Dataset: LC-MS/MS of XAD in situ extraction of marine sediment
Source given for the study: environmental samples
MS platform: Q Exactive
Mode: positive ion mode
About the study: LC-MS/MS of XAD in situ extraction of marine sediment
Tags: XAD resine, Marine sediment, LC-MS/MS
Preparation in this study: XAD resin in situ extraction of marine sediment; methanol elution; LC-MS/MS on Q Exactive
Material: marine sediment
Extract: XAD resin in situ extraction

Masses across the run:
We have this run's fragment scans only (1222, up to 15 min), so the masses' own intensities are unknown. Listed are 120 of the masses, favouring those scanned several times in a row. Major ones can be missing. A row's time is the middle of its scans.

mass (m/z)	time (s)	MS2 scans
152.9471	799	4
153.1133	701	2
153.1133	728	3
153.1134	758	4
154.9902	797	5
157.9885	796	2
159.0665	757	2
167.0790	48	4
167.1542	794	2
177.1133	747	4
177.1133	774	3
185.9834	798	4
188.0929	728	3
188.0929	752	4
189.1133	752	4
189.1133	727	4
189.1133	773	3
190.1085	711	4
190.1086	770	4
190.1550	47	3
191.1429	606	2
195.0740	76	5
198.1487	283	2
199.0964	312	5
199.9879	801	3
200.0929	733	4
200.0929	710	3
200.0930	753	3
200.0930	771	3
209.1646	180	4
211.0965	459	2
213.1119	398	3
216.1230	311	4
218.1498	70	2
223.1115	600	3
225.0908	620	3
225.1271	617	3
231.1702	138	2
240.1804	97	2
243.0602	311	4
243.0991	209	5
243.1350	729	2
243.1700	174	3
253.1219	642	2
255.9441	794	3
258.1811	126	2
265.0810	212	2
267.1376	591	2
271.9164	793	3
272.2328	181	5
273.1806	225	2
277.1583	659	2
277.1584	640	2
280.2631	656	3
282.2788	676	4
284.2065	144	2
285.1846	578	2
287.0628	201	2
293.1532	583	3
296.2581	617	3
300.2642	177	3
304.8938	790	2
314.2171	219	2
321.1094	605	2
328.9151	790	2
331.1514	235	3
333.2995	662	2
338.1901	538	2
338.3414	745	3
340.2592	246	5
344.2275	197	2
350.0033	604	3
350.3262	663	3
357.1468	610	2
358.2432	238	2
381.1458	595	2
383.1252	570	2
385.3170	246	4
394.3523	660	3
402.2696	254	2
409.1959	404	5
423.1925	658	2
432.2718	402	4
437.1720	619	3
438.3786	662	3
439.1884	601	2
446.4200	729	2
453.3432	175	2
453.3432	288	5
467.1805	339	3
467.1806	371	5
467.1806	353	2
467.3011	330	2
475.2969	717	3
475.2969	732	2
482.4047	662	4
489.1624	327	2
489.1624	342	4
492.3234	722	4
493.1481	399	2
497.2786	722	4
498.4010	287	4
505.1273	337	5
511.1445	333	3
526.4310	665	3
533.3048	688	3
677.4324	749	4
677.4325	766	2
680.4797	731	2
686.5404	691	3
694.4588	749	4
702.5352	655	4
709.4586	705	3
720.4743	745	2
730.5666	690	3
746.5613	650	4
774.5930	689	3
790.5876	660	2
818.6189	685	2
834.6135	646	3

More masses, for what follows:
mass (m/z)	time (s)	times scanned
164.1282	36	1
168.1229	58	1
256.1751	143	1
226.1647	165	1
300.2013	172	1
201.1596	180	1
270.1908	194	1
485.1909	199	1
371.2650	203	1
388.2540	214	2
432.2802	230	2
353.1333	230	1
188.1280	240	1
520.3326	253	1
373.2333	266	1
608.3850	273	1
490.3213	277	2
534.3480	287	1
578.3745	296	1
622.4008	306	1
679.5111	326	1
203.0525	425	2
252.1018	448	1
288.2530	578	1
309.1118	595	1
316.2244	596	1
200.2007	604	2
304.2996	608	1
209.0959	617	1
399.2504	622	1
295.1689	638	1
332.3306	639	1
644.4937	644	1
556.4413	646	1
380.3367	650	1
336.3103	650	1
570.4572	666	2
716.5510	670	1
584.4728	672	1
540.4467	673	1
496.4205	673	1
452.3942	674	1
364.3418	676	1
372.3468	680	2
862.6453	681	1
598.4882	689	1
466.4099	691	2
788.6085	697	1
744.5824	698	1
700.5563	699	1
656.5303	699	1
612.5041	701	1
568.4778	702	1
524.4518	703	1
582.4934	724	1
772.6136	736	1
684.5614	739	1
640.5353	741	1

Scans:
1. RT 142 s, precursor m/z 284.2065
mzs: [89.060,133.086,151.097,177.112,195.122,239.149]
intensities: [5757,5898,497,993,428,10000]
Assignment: [M+NH4]+ of C12H26O6; best candidate, uncertain: 3,6,9,12,15-Pentaoxaheptadecan-1-ol, CCOCCOCCOCCOCCOCCO. Class: Organooxygen compounds.
Annotated peaks: 89.060 = C4H9O2+; 133.086 = C6H13O3+; 151.097 = C6H15O4+ loss of C6H15NO2; 195.122 = C8H19O5+ loss of C4H11NO; 239.149 = C10H23O6+ loss of C2H7N
Possible structures for C12H26O6 [M+NH4]+ (probability): 3,6,9,12,15-Pentaoxaheptadecan-1-ol, CCOCCOCCOCCOCCOCCO 0.55; none of these 0.45

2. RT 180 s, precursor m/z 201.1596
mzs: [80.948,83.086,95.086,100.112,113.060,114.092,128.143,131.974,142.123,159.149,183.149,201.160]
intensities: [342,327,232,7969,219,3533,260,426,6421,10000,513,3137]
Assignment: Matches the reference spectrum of N,n'-diacetyl-1,6-diaminohexane. Formula C10H20N2O2, ion [M+H]+, structure CC(=O)NCCCCCCNC(C)=O.
Annotated peaks: 83.086 = C6H11+ loss of C4H10N2O2; 100.112 = C6H14N+ loss of C4H7NO2; 142.123 = C8H16NO+ (*CCCCCCNC(C)=O); 159.149 = C8H19N2O+ loss of C2H2O; 183.149 = C10H19N2O+ loss of H2O; 201.160 = precursor

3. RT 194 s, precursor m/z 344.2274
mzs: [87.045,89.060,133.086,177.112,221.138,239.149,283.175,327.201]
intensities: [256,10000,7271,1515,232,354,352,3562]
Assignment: heptaethylene glycol, OCCOCCOCCOCCOCCOCCOCCO; C14H30O8, [M+NH4]+. No standard was run.
Annotated peaks: 89.060 = C4H9O2+ (*CCOCCO); 133.086 = C6H13O3+ (*CCOCCOCCO); 177.112 = C8H17O4+ (*CCOCCOCCOCCO)
Possible structures for C14H30O8 [M+NH4]+ (probability): heptaethylene glycol, OCCOCCOCCOCCOCCOCCOCCO 0.96; none of these 0.04

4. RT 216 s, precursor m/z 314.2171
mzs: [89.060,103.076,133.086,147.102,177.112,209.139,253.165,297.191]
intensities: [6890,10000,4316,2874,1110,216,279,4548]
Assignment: Likely hexaethylene glycol monomethyl ether, COCCOCCOCCOCCOCCOCCO (C13H28O7, [M+NH4]+).
Annotated peaks: 89.060 = C4H9O2+; 103.076 = C5H11O2+ (*CCOCCOC); 133.086 = C6H13O3+; 147.102 = C7H15O3+ (*CCOCCOCCOC)
Possible structures for C13H28O7 [M+NH4]+ (probability): hexaethylene glycol monomethyl ether, COCCOCCOCCOCCOCCOCCO 0.80; none of these 0.20

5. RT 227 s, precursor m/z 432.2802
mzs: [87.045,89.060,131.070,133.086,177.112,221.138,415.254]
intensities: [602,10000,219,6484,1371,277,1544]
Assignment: [M+NH4]+ of C18H38O10: Nonaethylene glycol, OCCOCCOCCOCCOCCOCCOCCOCCOCCO, or an isomer much like it.
Annotated peaks: 87.045 = C4H7O2+; 89.060 = C4H9O2+; 133.086 = C6H13O3+; 177.112 = C8H17O4+
Possible structures for C18H38O10 [M+NH4]+ (probability): Nonaethylene glycol, OCCOCCOCCOCCOCCOCCOCCOCCOCCO 0.44; none of these 0.56

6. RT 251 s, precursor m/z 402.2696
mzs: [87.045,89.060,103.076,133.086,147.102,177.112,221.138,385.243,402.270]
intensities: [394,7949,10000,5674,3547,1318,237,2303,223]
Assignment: Likely COCCOCCOCCOCCOCCOCCOCCOCCO (C17H36O9, [M+NH4]+). Class: Organooxygen compounds.
Annotated peaks: 89.060 = C4H9O2+; 103.076 = C5H11O2+ (*CCOCCOC); 133.086 = C6H13O3+; 147.102 = C7H15O3+ (*CCOCCOCCOC); 177.112 = C8H17O4+; 402.270 = precursor
Possible structures for C17H36O9 [M+NH4]+ (probability): COCCOCCOCCOCCOCCOCCOCCOCCO 0.77; none of these 0.23

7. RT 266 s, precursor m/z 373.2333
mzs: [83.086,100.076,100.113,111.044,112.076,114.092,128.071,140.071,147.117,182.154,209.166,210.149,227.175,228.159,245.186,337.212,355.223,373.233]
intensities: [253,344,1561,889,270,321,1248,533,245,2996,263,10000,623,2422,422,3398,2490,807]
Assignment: Tentatively O=C(O)CCCCC(=O)NCCCCCCNC(=O)CCCCC(=O)O or a related isomer (C18H32N2O6, [M+H]+).
Annotated peaks: 100.113 = C6H14N+; 111.044 = C6H7O2+; 128.071 = C6H10NO2+; 140.071 = C7H10NO2+; 182.154 = C11H20NO+ loss of C7H13NO5; 210.149 = C12H20NO2+ loss of C6H13NO4; 228.159 = C12H22NO3+ loss of C6H11NO3; 245.186 = C12H25N2O3+ loss of C6H8O3; 373.233 = precursor
Possible structures for C18H32N2O6 [M+H]+ (probability): O=C(O)CCCCC(=O)NCCCCCCNC(=O)CCCCC(=O)O 0.25; none of these 0.75

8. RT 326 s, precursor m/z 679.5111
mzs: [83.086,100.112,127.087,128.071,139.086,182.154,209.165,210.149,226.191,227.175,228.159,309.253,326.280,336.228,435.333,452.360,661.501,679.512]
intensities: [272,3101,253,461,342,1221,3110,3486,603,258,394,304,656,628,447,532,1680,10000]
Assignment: Tentatively O=C1CCCCC(=O)NCCCCCCNC(=O)CCCCC(=O)NCCCCCCNC(=O)CCCCC(=O)NCCCCCCN1 or a related isomer (C36H66N6O6, [M+H]+).
Annotated peaks: 83.086 = C6H11+; 100.112 = C6H14N+; 127.087 = C6H11N2O+; 128.071 = C6H10NO2+; 139.086 = C7H11N2O+; 182.154 = C11H20NO+; 209.165 = C12H21N2O+; 210.149 = C12H20NO2+; 226.191 = C12H24N3O+; 326.280 = C18H36N3O2+; 452.360 = C24H46N5O3+; 661.501 = C36H65N6O5+ loss of H2O; 679.512 = precursor
Possible structures for C36H66N6O6 [M+H]+ (probability): O=C1CCCCC(=O)NCCCCCCNC(=O)CCCCC(=O)NCCCCCCNC(=O)CCCCC(=O)NCCCCCCN1 0.35; none of these 0.65

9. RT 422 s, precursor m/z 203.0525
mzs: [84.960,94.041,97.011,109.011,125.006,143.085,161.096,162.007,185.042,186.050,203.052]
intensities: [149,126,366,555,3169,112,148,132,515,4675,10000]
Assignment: [M+H]+ of C12H10OS; best candidate, uncertain: Diphenylsulfoxide, [O-][S+](c1ccccc1)c1ccccc1.
Annotated peaks: 97.011 = C5H5S+ loss of C7H6O; 109.011 = C6H5S+ loss of C6H6O; 125.006 = C6H5OS+ loss of C6H6; 185.042 = C12H9S+ loss of H2O; 186.050 = C12H10S+•; 203.052 = precursor
Possible structures for C12H10OS [M+H]+ (probability): Diphenylsulfoxide, [O-][S+](c1ccccc1)c1ccccc1 0.65; none of these 0.35

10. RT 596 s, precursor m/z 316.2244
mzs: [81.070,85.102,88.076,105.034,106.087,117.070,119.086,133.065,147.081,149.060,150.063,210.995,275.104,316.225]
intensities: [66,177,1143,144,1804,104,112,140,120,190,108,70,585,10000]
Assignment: Tentatively the lipid FA 18:3;O amide (C18H31NO2, [M+Na]+). Another ion of the same compound would help confirm this.
Annotated peaks: 85.102 = C6H13+; 88.076 = C4H10NO+; 105.034 = C7H5O+; 106.087 = C4H12NO2+; 117.070 = C9H9+; 119.086 = C9H11+ loss of C9H20NNaO2; 133.065 = C9H9O+; 147.081 = C10H11O+; 149.060 = C9H9O2+; 316.225 = precursor

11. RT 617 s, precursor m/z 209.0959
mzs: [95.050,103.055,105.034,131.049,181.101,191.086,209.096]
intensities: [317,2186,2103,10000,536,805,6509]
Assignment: Chalcone, C15H12O, [M+H]+, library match (level 2). SMILES O=C(C=Cc1ccccc1)c1ccccc1.
Annotated peaks: 103.055 = C8H7+ (*C=Cc1ccccc1); 105.034 = C7H5O+ benzoyl; 131.049 = C9H7O+ loss of C6H6; 181.101 = C14H13+ loss of CO; 191.086 = C15H11+ loss of H2O; 209.096 = precursor

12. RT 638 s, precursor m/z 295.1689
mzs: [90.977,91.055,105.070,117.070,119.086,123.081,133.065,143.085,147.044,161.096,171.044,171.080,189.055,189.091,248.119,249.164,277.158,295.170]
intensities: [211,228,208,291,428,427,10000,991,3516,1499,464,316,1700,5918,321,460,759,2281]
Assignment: [M+H]+ of C20H22O2; best candidate, uncertain: 1,4-bis(4-ethylphenyl)butane-1,4-dione, CCc1ccc(C(=O)CCC(=O)c2ccc(CC)cc2)cc1.
Annotated peaks: 119.086 = C9H11+ loss of C11H12O2; 123.081 = C8H11O+ loss of C12H12O; 133.065 = C9H9O+ loss of C11H14O; 143.085 = C11H11+ loss of C9H12O2; 147.044 = C9H7O2+ loss of C11H16; 161.096 = C11H13O+ loss of C9H10O; 171.044 = C11H7O2+ loss of C9H16; 189.091 = C12H13O2+ loss of C8H10; 249.164 = C19H21+ loss of CH2O2; 295.170 = precursor
Possible structures for C20H22O2 [M+H]+ (probability): 1,4-bis(4-ethylphenyl)butane-1,4-dione, CCc1ccc(C(=O)CCC(=O)c2ccc(CC)cc2)cc1 0.65; none of these 0.35

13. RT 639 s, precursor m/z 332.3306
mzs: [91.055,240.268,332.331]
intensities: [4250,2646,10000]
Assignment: [M]+ of C23H42N: Benzyl-dimethyl-tetradecylammonium, CCCCCCCCCCCCCC[N+](C)(C)Cc1ccccc1, or an isomer much like it.
Annotated peaks: 91.055 = C7H7+; 240.268 = C16H34N+ loss of C7H8; 332.331 = precursor

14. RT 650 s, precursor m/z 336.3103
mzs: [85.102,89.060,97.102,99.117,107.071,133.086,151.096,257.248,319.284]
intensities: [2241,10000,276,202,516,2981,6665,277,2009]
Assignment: [M+NH4]+ of C18H38O4; probably Triethylene Glycol Monododecyl Ether, CCCCCCCCCCCCOCCOCCOCCO or a near isomer.
Annotated peaks: 85.102 = C6H13+; 107.071 = C4H11O3+; 151.096 = C6H15O4+ loss of C12H27N

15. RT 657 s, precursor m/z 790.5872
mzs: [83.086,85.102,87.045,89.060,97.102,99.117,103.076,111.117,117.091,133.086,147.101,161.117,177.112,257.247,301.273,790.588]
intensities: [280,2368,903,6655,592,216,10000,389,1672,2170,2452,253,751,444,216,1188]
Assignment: Tentatively CCCCCCCCCCCCCOCCOCCOCCOCCOCCOCCOCCOCCOCCOCCOCCOCCOCCO or a related isomer (C39H80O14, [M+NH4]+). Class: Organooxygen compounds.
Annotated peaks: 85.102 = C6H13+; 87.045 = C4H7O2+; 89.060 = C4H9O2+; 97.102 = C7H13+; 103.076 = C5H11O2+; 117.091 = C6H13O2+; 133.086 = C6H13O3+; 147.101 = C7H15O3+; 177.112 = C8H17O4+; 790.588 = precursor
Possible structures for C39H80O14 [M+NH4]+ (probability): CCCCCCCCCCCCCOCCOCCOCCOCCOCCOCCOCCOCCOCCOCCOCCOCCOCCO 0.10; none of these 0.90

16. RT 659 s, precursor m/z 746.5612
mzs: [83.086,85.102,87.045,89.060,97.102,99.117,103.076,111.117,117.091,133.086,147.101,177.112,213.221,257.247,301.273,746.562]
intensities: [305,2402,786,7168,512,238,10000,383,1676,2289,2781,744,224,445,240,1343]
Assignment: Tentatively CCCCCCCCCCCCOCCOCCOCCOCCOCCOCCOCCOCCOCCOCCOCCOCCOC or a related isomer (C37H76O13, [M+NH4]+).
Annotated peaks: 85.102 = C6H13+; 87.045 = C4H7O2+; 89.060 = C4H9O2+; 97.102 = C7H13+; 103.076 = C5H11O2+; 117.091 = C6H13O2+; 133.086 = C6H13O3+; 147.101 = C7H15O3+; 177.112 = C8H17O4+; 257.247 = C16H33O2+; 746.562 = precursor

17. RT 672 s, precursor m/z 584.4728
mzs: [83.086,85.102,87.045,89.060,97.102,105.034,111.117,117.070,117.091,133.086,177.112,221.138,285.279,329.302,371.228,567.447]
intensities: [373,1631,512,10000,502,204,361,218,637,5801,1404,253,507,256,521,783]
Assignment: Tentatively CCCCCCCCCCCCCCOCCOCCOCCOCCOCCOCCOCCOCCO or a related isomer (C30H62O9, [M+NH4]+).
Annotated peaks: 85.102 = C6H13+; 87.045 = C4H7O2+; 89.060 = C4H9O2+; 97.102 = C7H13+; 117.091 = C6H13O2+; 133.086 = C6H13O3+; 177.112 = C8H17O4+; 285.279 = C18H37O2+; 371.228 = C16H35O9+; 567.447 = C30H63O9+ loss of NH3

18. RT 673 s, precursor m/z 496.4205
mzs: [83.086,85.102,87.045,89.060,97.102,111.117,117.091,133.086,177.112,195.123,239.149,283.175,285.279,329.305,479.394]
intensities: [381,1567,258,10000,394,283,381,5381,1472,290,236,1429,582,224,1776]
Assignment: Tentatively 3,6,9,12,15,18-Hexaoxadotriacontan-1-ol, CCCCCCCCCCCCCCOCCOCCOCCOCCOCCOCCO or a related isomer (C26H54O7, [M+NH4]+).
Annotated peaks: 85.102 = C6H13+; 283.175 = C12H27O7+

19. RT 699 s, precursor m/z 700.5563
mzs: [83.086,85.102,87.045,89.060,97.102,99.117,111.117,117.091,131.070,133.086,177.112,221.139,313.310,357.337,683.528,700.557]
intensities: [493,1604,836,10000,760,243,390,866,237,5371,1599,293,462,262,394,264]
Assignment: Tentatively CCCCCCCCCCCCCCCCOCCOCCOCCOCCOCCOCCOCCOCCOCCOCCO or a related isomer (C36H74O11, [M+NH4]+). Class: Organooxygen compounds.
Annotated peaks: 83.086 = C6H11+; 85.102 = C6H13+; 87.045 = C4H7O2+; 89.060 = C4H9O2+; 97.102 = C7H13+; 117.091 = C6H13O2+; 133.086 = C6H13O3+; 177.112 = C8H17O4+; 700.557 = precursor

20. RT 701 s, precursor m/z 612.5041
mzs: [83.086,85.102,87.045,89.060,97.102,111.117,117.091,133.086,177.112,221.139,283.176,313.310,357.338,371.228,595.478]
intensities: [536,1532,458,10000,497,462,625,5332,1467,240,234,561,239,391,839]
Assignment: Tentatively CCCCCCCCCCCCCCCCOCCOCCOCCOCCOCCOCCOCCOCCO or a related isomer (C32H66O9, [M+NH4]+).
Annotated peaks: 83.086 = C6H11+; 85.102 = C6H13+; 87.045 = C4H7O2+; 97.102 = C7H13+; 111.117 = C8H15+; 117.091 = C6H13O2+; 595.478 = C32H67O9+ loss of NH3

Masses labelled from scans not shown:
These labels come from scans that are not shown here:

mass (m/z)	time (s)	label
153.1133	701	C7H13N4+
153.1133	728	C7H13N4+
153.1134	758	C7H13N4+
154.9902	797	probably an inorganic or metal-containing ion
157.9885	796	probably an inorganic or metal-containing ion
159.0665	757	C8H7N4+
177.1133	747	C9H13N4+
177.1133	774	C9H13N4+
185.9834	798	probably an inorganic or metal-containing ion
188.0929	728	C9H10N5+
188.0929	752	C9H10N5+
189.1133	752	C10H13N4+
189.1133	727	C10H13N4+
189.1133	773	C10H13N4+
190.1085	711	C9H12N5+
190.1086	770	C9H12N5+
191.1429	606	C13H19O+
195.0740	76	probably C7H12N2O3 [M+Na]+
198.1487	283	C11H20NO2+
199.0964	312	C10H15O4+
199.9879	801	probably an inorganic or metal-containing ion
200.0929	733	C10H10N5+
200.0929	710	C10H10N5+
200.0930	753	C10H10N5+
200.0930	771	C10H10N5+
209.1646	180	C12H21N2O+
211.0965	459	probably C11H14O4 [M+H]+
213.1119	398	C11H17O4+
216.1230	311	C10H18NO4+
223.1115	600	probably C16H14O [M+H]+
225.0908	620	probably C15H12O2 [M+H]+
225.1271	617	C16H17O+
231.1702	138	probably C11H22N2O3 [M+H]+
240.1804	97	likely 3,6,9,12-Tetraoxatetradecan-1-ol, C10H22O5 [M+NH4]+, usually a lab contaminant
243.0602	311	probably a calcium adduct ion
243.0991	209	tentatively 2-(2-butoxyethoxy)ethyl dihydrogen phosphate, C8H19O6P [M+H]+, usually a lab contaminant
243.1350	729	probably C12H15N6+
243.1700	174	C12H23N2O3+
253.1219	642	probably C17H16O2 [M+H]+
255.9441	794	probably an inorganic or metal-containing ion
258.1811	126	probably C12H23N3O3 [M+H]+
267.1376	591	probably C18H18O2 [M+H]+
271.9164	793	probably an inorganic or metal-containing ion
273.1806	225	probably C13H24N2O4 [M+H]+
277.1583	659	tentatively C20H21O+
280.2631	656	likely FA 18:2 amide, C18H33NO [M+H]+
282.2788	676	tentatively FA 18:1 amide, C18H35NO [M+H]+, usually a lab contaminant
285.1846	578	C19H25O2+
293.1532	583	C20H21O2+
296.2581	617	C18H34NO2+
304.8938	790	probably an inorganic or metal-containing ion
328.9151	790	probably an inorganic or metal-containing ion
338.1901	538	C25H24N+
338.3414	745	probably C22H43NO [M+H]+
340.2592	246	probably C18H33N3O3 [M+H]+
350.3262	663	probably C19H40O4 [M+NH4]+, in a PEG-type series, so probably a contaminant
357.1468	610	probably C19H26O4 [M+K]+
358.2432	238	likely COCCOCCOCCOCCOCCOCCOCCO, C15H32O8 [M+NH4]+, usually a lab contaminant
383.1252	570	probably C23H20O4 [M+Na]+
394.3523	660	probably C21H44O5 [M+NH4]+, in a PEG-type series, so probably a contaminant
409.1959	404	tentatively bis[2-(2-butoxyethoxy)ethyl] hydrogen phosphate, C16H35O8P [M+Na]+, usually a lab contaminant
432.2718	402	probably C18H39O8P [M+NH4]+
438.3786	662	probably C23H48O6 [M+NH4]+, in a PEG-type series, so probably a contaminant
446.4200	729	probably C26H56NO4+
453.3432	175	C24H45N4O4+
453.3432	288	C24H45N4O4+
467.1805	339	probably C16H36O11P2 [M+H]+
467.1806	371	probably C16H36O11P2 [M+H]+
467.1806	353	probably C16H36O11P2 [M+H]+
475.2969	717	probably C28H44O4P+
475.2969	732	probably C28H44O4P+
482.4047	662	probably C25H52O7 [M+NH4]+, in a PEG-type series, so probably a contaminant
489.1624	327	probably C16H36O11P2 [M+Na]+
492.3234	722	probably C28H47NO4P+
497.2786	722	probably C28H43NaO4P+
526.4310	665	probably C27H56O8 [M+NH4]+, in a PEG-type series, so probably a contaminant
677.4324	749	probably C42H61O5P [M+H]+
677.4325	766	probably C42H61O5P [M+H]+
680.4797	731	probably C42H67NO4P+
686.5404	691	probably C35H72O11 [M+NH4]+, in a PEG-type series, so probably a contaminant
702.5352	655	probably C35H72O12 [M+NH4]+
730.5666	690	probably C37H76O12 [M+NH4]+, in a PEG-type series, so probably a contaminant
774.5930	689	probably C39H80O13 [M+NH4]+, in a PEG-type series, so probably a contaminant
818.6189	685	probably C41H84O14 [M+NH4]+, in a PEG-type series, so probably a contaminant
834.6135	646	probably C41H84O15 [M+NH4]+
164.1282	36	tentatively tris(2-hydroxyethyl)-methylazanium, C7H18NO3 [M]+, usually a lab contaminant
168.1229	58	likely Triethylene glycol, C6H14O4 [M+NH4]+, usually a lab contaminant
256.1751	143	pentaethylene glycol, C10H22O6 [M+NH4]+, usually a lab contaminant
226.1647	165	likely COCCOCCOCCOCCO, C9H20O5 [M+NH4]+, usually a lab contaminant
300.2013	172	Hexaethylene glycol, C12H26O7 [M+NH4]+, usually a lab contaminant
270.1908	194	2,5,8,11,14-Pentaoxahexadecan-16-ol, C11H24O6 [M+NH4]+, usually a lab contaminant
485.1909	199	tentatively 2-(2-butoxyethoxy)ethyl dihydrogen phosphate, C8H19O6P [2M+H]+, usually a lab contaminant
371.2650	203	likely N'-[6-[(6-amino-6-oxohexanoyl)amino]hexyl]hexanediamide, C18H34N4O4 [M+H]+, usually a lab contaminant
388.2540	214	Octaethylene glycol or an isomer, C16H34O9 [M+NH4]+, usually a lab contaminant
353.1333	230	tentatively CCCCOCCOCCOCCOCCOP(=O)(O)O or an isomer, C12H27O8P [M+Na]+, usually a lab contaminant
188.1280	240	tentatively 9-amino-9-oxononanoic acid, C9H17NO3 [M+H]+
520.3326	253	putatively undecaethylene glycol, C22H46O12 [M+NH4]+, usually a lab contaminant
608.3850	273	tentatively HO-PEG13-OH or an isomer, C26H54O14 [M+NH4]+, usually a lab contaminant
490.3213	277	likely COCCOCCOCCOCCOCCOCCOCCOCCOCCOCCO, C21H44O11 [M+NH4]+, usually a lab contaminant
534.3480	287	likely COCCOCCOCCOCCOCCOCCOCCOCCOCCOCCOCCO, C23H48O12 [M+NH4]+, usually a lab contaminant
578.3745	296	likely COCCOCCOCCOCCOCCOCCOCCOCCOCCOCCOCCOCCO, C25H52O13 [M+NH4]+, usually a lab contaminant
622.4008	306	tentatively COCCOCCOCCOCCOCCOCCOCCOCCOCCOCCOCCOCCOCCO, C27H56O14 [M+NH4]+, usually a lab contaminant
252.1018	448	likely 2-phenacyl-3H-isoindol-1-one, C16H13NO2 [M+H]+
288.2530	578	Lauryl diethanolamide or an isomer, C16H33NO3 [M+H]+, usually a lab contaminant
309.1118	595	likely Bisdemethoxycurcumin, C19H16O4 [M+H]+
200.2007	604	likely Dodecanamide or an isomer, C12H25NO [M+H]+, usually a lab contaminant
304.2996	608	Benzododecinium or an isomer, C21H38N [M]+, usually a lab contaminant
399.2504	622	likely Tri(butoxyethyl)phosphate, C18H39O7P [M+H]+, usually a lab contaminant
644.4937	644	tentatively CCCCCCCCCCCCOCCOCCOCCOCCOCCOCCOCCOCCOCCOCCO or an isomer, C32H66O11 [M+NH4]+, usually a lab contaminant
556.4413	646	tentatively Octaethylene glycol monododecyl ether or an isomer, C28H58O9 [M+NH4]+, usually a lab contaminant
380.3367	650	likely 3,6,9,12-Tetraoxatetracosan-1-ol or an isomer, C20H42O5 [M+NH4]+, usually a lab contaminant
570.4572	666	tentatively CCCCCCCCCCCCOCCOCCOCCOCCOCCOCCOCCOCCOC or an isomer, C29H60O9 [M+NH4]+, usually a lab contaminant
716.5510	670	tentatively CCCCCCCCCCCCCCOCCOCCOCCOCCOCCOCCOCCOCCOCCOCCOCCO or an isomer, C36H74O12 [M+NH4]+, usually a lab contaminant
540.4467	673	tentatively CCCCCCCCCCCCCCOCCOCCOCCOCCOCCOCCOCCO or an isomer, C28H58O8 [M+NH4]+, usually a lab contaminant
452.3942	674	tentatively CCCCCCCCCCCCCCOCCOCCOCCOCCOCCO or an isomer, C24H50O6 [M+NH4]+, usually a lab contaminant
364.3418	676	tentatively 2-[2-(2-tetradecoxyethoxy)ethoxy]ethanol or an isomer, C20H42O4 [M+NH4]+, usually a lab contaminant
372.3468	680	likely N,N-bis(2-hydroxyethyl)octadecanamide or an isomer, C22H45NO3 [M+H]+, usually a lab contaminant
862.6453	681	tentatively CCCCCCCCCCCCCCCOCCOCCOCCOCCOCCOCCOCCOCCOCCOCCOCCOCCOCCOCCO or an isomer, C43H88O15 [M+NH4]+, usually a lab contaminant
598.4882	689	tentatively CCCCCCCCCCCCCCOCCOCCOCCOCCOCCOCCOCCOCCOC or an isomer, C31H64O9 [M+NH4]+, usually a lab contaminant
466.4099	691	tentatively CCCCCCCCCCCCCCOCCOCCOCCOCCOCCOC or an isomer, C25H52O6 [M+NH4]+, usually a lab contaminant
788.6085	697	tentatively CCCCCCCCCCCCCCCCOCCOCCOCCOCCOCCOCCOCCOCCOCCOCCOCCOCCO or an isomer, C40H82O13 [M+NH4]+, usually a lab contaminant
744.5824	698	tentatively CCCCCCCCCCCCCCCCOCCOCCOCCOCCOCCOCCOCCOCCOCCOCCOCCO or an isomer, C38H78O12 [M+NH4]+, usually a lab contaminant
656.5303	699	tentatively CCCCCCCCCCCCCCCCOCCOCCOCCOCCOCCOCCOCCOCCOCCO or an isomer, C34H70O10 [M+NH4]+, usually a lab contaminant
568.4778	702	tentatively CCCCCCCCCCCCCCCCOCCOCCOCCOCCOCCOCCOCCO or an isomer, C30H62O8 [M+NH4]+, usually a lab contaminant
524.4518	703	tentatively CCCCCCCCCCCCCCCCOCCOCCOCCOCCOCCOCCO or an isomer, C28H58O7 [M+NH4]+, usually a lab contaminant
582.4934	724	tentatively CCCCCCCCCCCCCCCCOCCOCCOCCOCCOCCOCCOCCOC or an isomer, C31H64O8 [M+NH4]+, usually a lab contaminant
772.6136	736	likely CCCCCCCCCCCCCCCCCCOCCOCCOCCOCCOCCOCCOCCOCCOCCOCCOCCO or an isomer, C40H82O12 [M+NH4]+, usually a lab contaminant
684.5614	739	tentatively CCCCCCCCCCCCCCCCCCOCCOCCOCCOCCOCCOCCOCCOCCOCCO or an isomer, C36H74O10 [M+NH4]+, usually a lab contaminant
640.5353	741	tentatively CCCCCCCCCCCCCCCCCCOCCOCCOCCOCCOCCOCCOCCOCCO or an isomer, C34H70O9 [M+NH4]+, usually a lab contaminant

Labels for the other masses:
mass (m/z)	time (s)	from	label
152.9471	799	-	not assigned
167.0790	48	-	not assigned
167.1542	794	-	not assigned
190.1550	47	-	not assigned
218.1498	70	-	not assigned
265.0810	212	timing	probably [M+Na]+ of the molecule that gives 243.0991 (tentatively 2-(2-butoxyethoxy)ethyl dihydrogen phosphate), usually a lab contaminant
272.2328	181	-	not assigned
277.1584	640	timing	probably [M+H-H2O]+ of the molecule that gives 295.1689 (tentatively 1,4-bis(4-ethylphenyl)butane-1,4-dione)
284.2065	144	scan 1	tentatively 3,6,9,12,15-Pentaoxaheptadecan-1-ol, C12H26O6 [M+NH4]+, usually a lab contaminant
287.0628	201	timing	probably [M+2Na-H]+ of the molecule that gives 485.1909 (tentatively 2-(2-butoxyethoxy)ethyl dihydrogen phosphate), usually a lab contaminant
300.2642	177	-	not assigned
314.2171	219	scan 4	likely hexaethylene glycol monomethyl ether, C13H28O7 [M+NH4]+, usually a lab contaminant
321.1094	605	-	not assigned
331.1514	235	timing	probably [M+H]+ of the molecule that gives 353.1333 (tentatively CCCCOCCOCCOCCOCCOP(=O)(O)O or an isomer), usually a lab contaminant
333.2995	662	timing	probably [M+H]+ of the molecule that gives 350.3262 (C19H40O4), in a PEG-type series, so probably a contaminant
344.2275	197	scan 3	heptaethylene glycol, C14H30O8 [M+NH4]+, usually a lab contaminant
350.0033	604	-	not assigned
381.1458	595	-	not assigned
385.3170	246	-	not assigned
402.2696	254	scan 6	likely COCCOCCOCCOCCOCCOCCOCCOCCO, C17H36O9 [M+NH4]+, usually a lab contaminant
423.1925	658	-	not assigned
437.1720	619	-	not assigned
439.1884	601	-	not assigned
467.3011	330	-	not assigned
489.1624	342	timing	probably [M+Na]+ of the molecule that gives 467.1805 (C16H36O11P2)
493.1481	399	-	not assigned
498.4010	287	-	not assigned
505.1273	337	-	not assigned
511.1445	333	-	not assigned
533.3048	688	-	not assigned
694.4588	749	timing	probably [M+NH4]+ of the molecule that gives 677.4324 (C42H61O5P)
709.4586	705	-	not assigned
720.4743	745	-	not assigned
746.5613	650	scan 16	tentatively CCCCCCCCCCCCOCCOCCOCCOCCOCCOCCOCCOCCOCCOCCOCCOCCOC or an isomer, C37H76O13 [M+NH4]+, usually a lab contaminant
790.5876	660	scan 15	tentatively CCCCCCCCCCCCCOCCOCCOCCOCCOCCOCCOCCOCCOCCOCCOCCOCCOCCO or an isomer, C39H80O14 [M+NH4]+, usually a lab contaminant
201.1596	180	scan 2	putatively N,n'-diacetyl-1,6-diaminohexane, C10H20N2O2 [M+H]+
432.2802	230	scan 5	Nonaethylene glycol or an isomer, C18H38O10 [M+NH4]+, usually a lab contaminant
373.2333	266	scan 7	tentatively O=C(O)CCCCC(=O)NCCCCCCNC(=O)CCCCC(=O)O or an isomer, C18H32N2O6 [M+H]+, usually a lab contaminant
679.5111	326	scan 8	tentatively O=C1CCCCC(=O)NCCCCCCNC(=O)CCCCC(=O)NCCCCCCNC(=O)CCCCC(=O)NCCCCCCN1 or an isomer, C36H66N6O6 [M+H]+, usually a lab contaminant
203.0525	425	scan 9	tentatively Diphenylsulfoxide, C12H10OS [M+H]+, usually a lab contaminant
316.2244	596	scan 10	tentatively FA 18:3;O amide, C18H31NO2 [M+Na]+
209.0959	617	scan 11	putatively Chalcone, C15H12O [M+H]+
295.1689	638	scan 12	tentatively 1,4-bis(4-ethylphenyl)butane-1,4-dione, C20H22O2 [M+H]+
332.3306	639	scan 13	Benzyl-dimethyl-tetradecylammonium or an isomer, C23H42N [M]+, usually a lab contaminant
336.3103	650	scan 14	likely Triethylene Glycol Monododecyl Ether or an isomer, C18H38O4 [M+NH4]+, usually a lab contaminant
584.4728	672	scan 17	tentatively CCCCCCCCCCCCCCOCCOCCOCCOCCOCCOCCOCCOCCO or an isomer, C30H62O9 [M+NH4]+, usually a lab contaminant
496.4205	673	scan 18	tentatively 3,6,9,12,15,18-Hexaoxadotriacontan-1-ol or an isomer, C26H54O7 [M+NH4]+, usually a lab contaminant
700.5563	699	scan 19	tentatively CCCCCCCCCCCCCCCCOCCOCCOCCOCCOCCOCCOCCOCCOCCOCCO or an isomer, C36H74O11 [M+NH4]+, usually a lab contaminant
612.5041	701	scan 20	tentatively CCCCCCCCCCCCCCCCOCCOCCOCCOCCOCCOCCOCCOCCO or an isomer, C32H66O9 [M+NH4]+, usually a lab contaminant

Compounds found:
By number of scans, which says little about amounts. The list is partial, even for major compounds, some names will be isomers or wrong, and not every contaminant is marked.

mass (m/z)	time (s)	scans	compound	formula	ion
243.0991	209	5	tentatively 2-(2-butoxyethoxy)ethyl dihydrogen phosphate, usually a lab contaminant	C8H19O6P	[M+H]+
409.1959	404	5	tentatively bis[2-(2-butoxyethoxy)ethyl] hydrogen phosphate, usually a lab contaminant	C16H35O8P	[M+Na]+
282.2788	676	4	tentatively FA 18:1 amide, usually a lab contaminant	C18H35NO	[M+H]+
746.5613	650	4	tentatively CCCCCCCCCCCCOCCOCCOCCOCCOCCOCCOCCOCCOCCOCCOCCOCCOC or an isomer, usually a lab contaminant	C37H76O13	[M+NH4]+
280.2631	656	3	likely FA 18:2 amide	C18H33NO	[M+H]+
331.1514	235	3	tentatively CCCCOCCOCCOCCOCCOP(=O)(O)O or an isomer, usually a lab contaminant	C12H27O8P	probably [M+H]+
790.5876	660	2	tentatively CCCCCCCCCCCCCOCCOCCOCCOCCOCCOCCOCCOCCOCCOCCOCCOCCOCCO or an isomer, usually a lab contaminant	C39H80O14	[M+NH4]+
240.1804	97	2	likely 3,6,9,12-Tetraoxatetradecan-1-ol, usually a lab contaminant	C10H22O5	[M+NH4]+
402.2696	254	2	likely COCCOCCOCCOCCOCCOCCOCCOCCO, usually a lab contaminant	C17H36O9	[M+NH4]+
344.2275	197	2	heptaethylene glycol, usually a lab contaminant	C14H30O8	[M+NH4]+
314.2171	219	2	likely hexaethylene glycol monomethyl ether, usually a lab contaminant	C13H28O7	[M+NH4]+
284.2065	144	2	tentatively 3,6,9,12,15-Pentaoxaheptadecan-1-ol, usually a lab contaminant	C12H26O6	[M+NH4]+
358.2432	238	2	likely COCCOCCOCCOCCOCCOCCOCCO, usually a lab contaminant	C15H32O8	[M+NH4]+
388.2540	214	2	Octaethylene glycol or an isomer, usually a lab contaminant	C16H34O9	[M+NH4]+
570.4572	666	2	tentatively CCCCCCCCCCCCOCCOCCOCCOCCOCCOCCOCCOCCOC or an isomer, usually a lab contaminant	C29H60O9	[M+NH4]+
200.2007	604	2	likely Dodecanamide or an isomer, usually a lab contaminant	C12H25NO	[M+H]+
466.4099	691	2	tentatively CCCCCCCCCCCCCCOCCOCCOCCOCCOCCOC or an isomer, usually a lab contaminant	C25H52O6	[M+NH4]+
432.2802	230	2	Nonaethylene glycol or an isomer, usually a lab contaminant	C18H38O10	[M+NH4]+
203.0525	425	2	tentatively Diphenylsulfoxide, usually a lab contaminant	C12H10OS	[M+H]+
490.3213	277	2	likely COCCOCCOCCOCCOCCOCCOCCOCCOCCOCCO, usually a lab contaminant	C21H44O11	[M+NH4]+
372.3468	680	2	likely N,N-bis(2-hydroxyethyl)octadecanamide or an isomer, usually a lab contaminant	C22H45NO3	[M+H]+
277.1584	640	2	tentatively 1,4-bis(4-ethylphenyl)butane-1,4-dione	C20H22O2	probably [M+H-H2O]+
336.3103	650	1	likely Triethylene Glycol Monododecyl Ether or an isomer, usually a lab contaminant	C18H38O4	[M+NH4]+
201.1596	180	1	putatively N,n'-diacetyl-1,6-diaminohexane	C10H20N2O2	[M+H]+
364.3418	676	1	tentatively 2-[2-(2-tetradecoxyethoxy)ethoxy]ethanol or an isomer, usually a lab contaminant	C20H42O4	[M+NH4]+
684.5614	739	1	tentatively CCCCCCCCCCCCCCCCCCOCCOCCOCCOCCOCCOCCOCCOCCOCCO or an isomer, usually a lab contaminant	C36H74O10	[M+NH4]+
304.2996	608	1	Benzododecinium or an isomer, usually a lab contaminant	C21H38N	[M]+
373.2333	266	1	tentatively O=C(O)CCCCC(=O)NCCCCCCNC(=O)CCCCC(=O)O or an isomer, usually a lab contaminant	C18H32N2O6	[M+H]+
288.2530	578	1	Lauryl diethanolamide or an isomer, usually a lab contaminant	C16H33NO3	[M+H]+
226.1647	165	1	likely COCCOCCOCCOCCO, usually a lab contaminant	C9H20O5	[M+NH4]+
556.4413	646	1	tentatively Octaethylene glycol monododecyl ether or an isomer, usually a lab contaminant	C28H58O9	[M+NH4]+
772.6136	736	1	likely CCCCCCCCCCCCCCCCCCOCCOCCOCCOCCOCCOCCOCCOCCOCCOCCOCCO or an isomer, usually a lab contaminant	C40H82O12	[M+NH4]+
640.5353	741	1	tentatively CCCCCCCCCCCCCCCCCCOCCOCCOCCOCCOCCOCCOCCOCCO or an isomer, usually a lab contaminant	C34H70O9	[M+NH4]+
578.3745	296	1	likely COCCOCCOCCOCCOCCOCCOCCOCCOCCOCCOCCOCCO, usually a lab contaminant	C25H52O13	[M+NH4]+
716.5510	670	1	tentatively CCCCCCCCCCCCCCOCCOCCOCCOCCOCCOCCOCCOCCOCCOCCOCCO or an isomer, usually a lab contaminant	C36H74O12	[M+NH4]+
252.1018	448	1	likely 2-phenacyl-3H-isoindol-1-one	C16H13NO2	[M+H]+
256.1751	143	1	pentaethylene glycol, usually a lab contaminant	C10H22O6	[M+NH4]+
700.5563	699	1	tentatively CCCCCCCCCCCCCCCCOCCOCCOCCOCCOCCOCCOCCOCCOCCOCCO or an isomer, usually a lab contaminant	C36H74O11	[M+NH4]+
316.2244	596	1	tentatively FA 18:3;O amide	C18H31NO2	[M+Na]+
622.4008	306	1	tentatively COCCOCCOCCOCCOCCOCCOCCOCCOCCOCCOCCOCCOCCO, usually a lab contaminant	C27H56O14	[M+NH4]+
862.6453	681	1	tentatively CCCCCCCCCCCCCCCOCCOCCOCCOCCOCCOCCOCCOCCOCCOCCOCCOCCOCCOCCO or an isomer, usually a lab contaminant	C43H88O15	[M+NH4]+
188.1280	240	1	tentatively 9-amino-9-oxononanoic acid	C9H17NO3	[M+H]+
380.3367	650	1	likely 3,6,9,12-Tetraoxatetracosan-1-ol or an isomer, usually a lab contaminant	C20H42O5	[M+NH4]+
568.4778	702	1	tentatively CCCCCCCCCCCCCCCCOCCOCCOCCOCCOCCOCCOCCO or an isomer, usually a lab contaminant	C30H62O8	[M+NH4]+
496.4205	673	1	tentatively 3,6,9,12,15,18-Hexaoxadotriacontan-1-ol or an isomer, usually a lab contaminant	C26H54O7	[M+NH4]+
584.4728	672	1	tentatively CCCCCCCCCCCCCCOCCOCCOCCOCCOCCOCCOCCOCCO or an isomer, usually a lab contaminant	C30H62O9	[M+NH4]+
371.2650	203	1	likely N'-[6-[(6-amino-6-oxohexanoyl)amino]hexyl]hexanediamide, usually a lab contaminant	C18H34N4O4	[M+H]+
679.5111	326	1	tentatively O=C1CCCCC(=O)NCCCCCCNC(=O)CCCCC(=O)NCCCCCCNC(=O)CCCCC(=O)NCCCCCCN1 or an isomer, usually a lab contaminant	C36H66N6O6	[M+H]+
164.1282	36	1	tentatively tris(2-hydroxyethyl)-methylazanium, usually a lab contaminant	C7H18NO3	[M]+
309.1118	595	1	likely Bisdemethoxycurcumin	C19H16O4	[M+H]+
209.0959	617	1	putatively Chalcone	C15H12O	[M+H]+
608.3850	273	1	tentatively HO-PEG13-OH or an isomer, usually a lab contaminant	C26H54O14	[M+NH4]+
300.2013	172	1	Hexaethylene glycol, usually a lab contaminant	C12H26O7	[M+NH4]+
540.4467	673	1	tentatively CCCCCCCCCCCCCCOCCOCCOCCOCCOCCOCCOCCO or an isomer, usually a lab contaminant	C28H58O8	[M+NH4]+
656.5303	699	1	tentatively CCCCCCCCCCCCCCCCOCCOCCOCCOCCOCCOCCOCCOCCOCCO or an isomer, usually a lab contaminant	C34H70O10	[M+NH4]+
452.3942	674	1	tentatively CCCCCCCCCCCCCCOCCOCCOCCOCCOCCO or an isomer, usually a lab contaminant	C24H50O6	[M+NH4]+
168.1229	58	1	likely Triethylene glycol, usually a lab contaminant	C6H14O4	[M+NH4]+
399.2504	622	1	likely Tri(butoxyethyl)phosphate, usually a lab contaminant	C18H39O7P	[M+H]+
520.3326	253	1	putatively undecaethylene glycol, usually a lab contaminant	C22H46O12	[M+NH4]+
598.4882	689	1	tentatively CCCCCCCCCCCCCCOCCOCCOCCOCCOCCOCCOCCOCCOC or an isomer, usually a lab contaminant	C31H64O9	[M+NH4]+
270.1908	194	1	2,5,8,11,14-Pentaoxahexadecan-16-ol, usually a lab contaminant	C11H24O6	[M+NH4]+
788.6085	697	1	tentatively CCCCCCCCCCCCCCCCOCCOCCOCCOCCOCCOCCOCCOCCOCCOCCOCCOCCO or an isomer, usually a lab contaminant	C40H82O13	[M+NH4]+
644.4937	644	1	tentatively CCCCCCCCCCCCOCCOCCOCCOCCOCCOCCOCCOCCOCCOCCO or an isomer, usually a lab contaminant	C32H66O11	[M+NH4]+
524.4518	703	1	tentatively CCCCCCCCCCCCCCCCOCCOCCOCCOCCOCCOCCO or an isomer, usually a lab contaminant	C28H58O7	[M+NH4]+
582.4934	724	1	tentatively CCCCCCCCCCCCCCCCOCCOCCOCCOCCOCCOCCOCCOC or an isomer, usually a lab contaminant	C31H64O8	[M+NH4]+
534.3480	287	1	likely COCCOCCOCCOCCOCCOCCOCCOCCOCCOCCOCCO, usually a lab contaminant	C23H48O12	[M+NH4]+
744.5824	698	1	tentatively CCCCCCCCCCCCCCCCOCCOCCOCCOCCOCCOCCOCCOCCOCCOCCOCCO or an isomer, usually a lab contaminant	C38H78O12	[M+NH4]+
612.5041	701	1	tentatively CCCCCCCCCCCCCCCCOCCOCCOCCOCCOCCOCCOCCOCCO or an isomer, usually a lab contaminant	C32H66O9	[M+NH4]+
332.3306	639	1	Benzyl-dimethyl-tetradecylammonium or an isomer, usually a lab contaminant	C23H42N	[M]+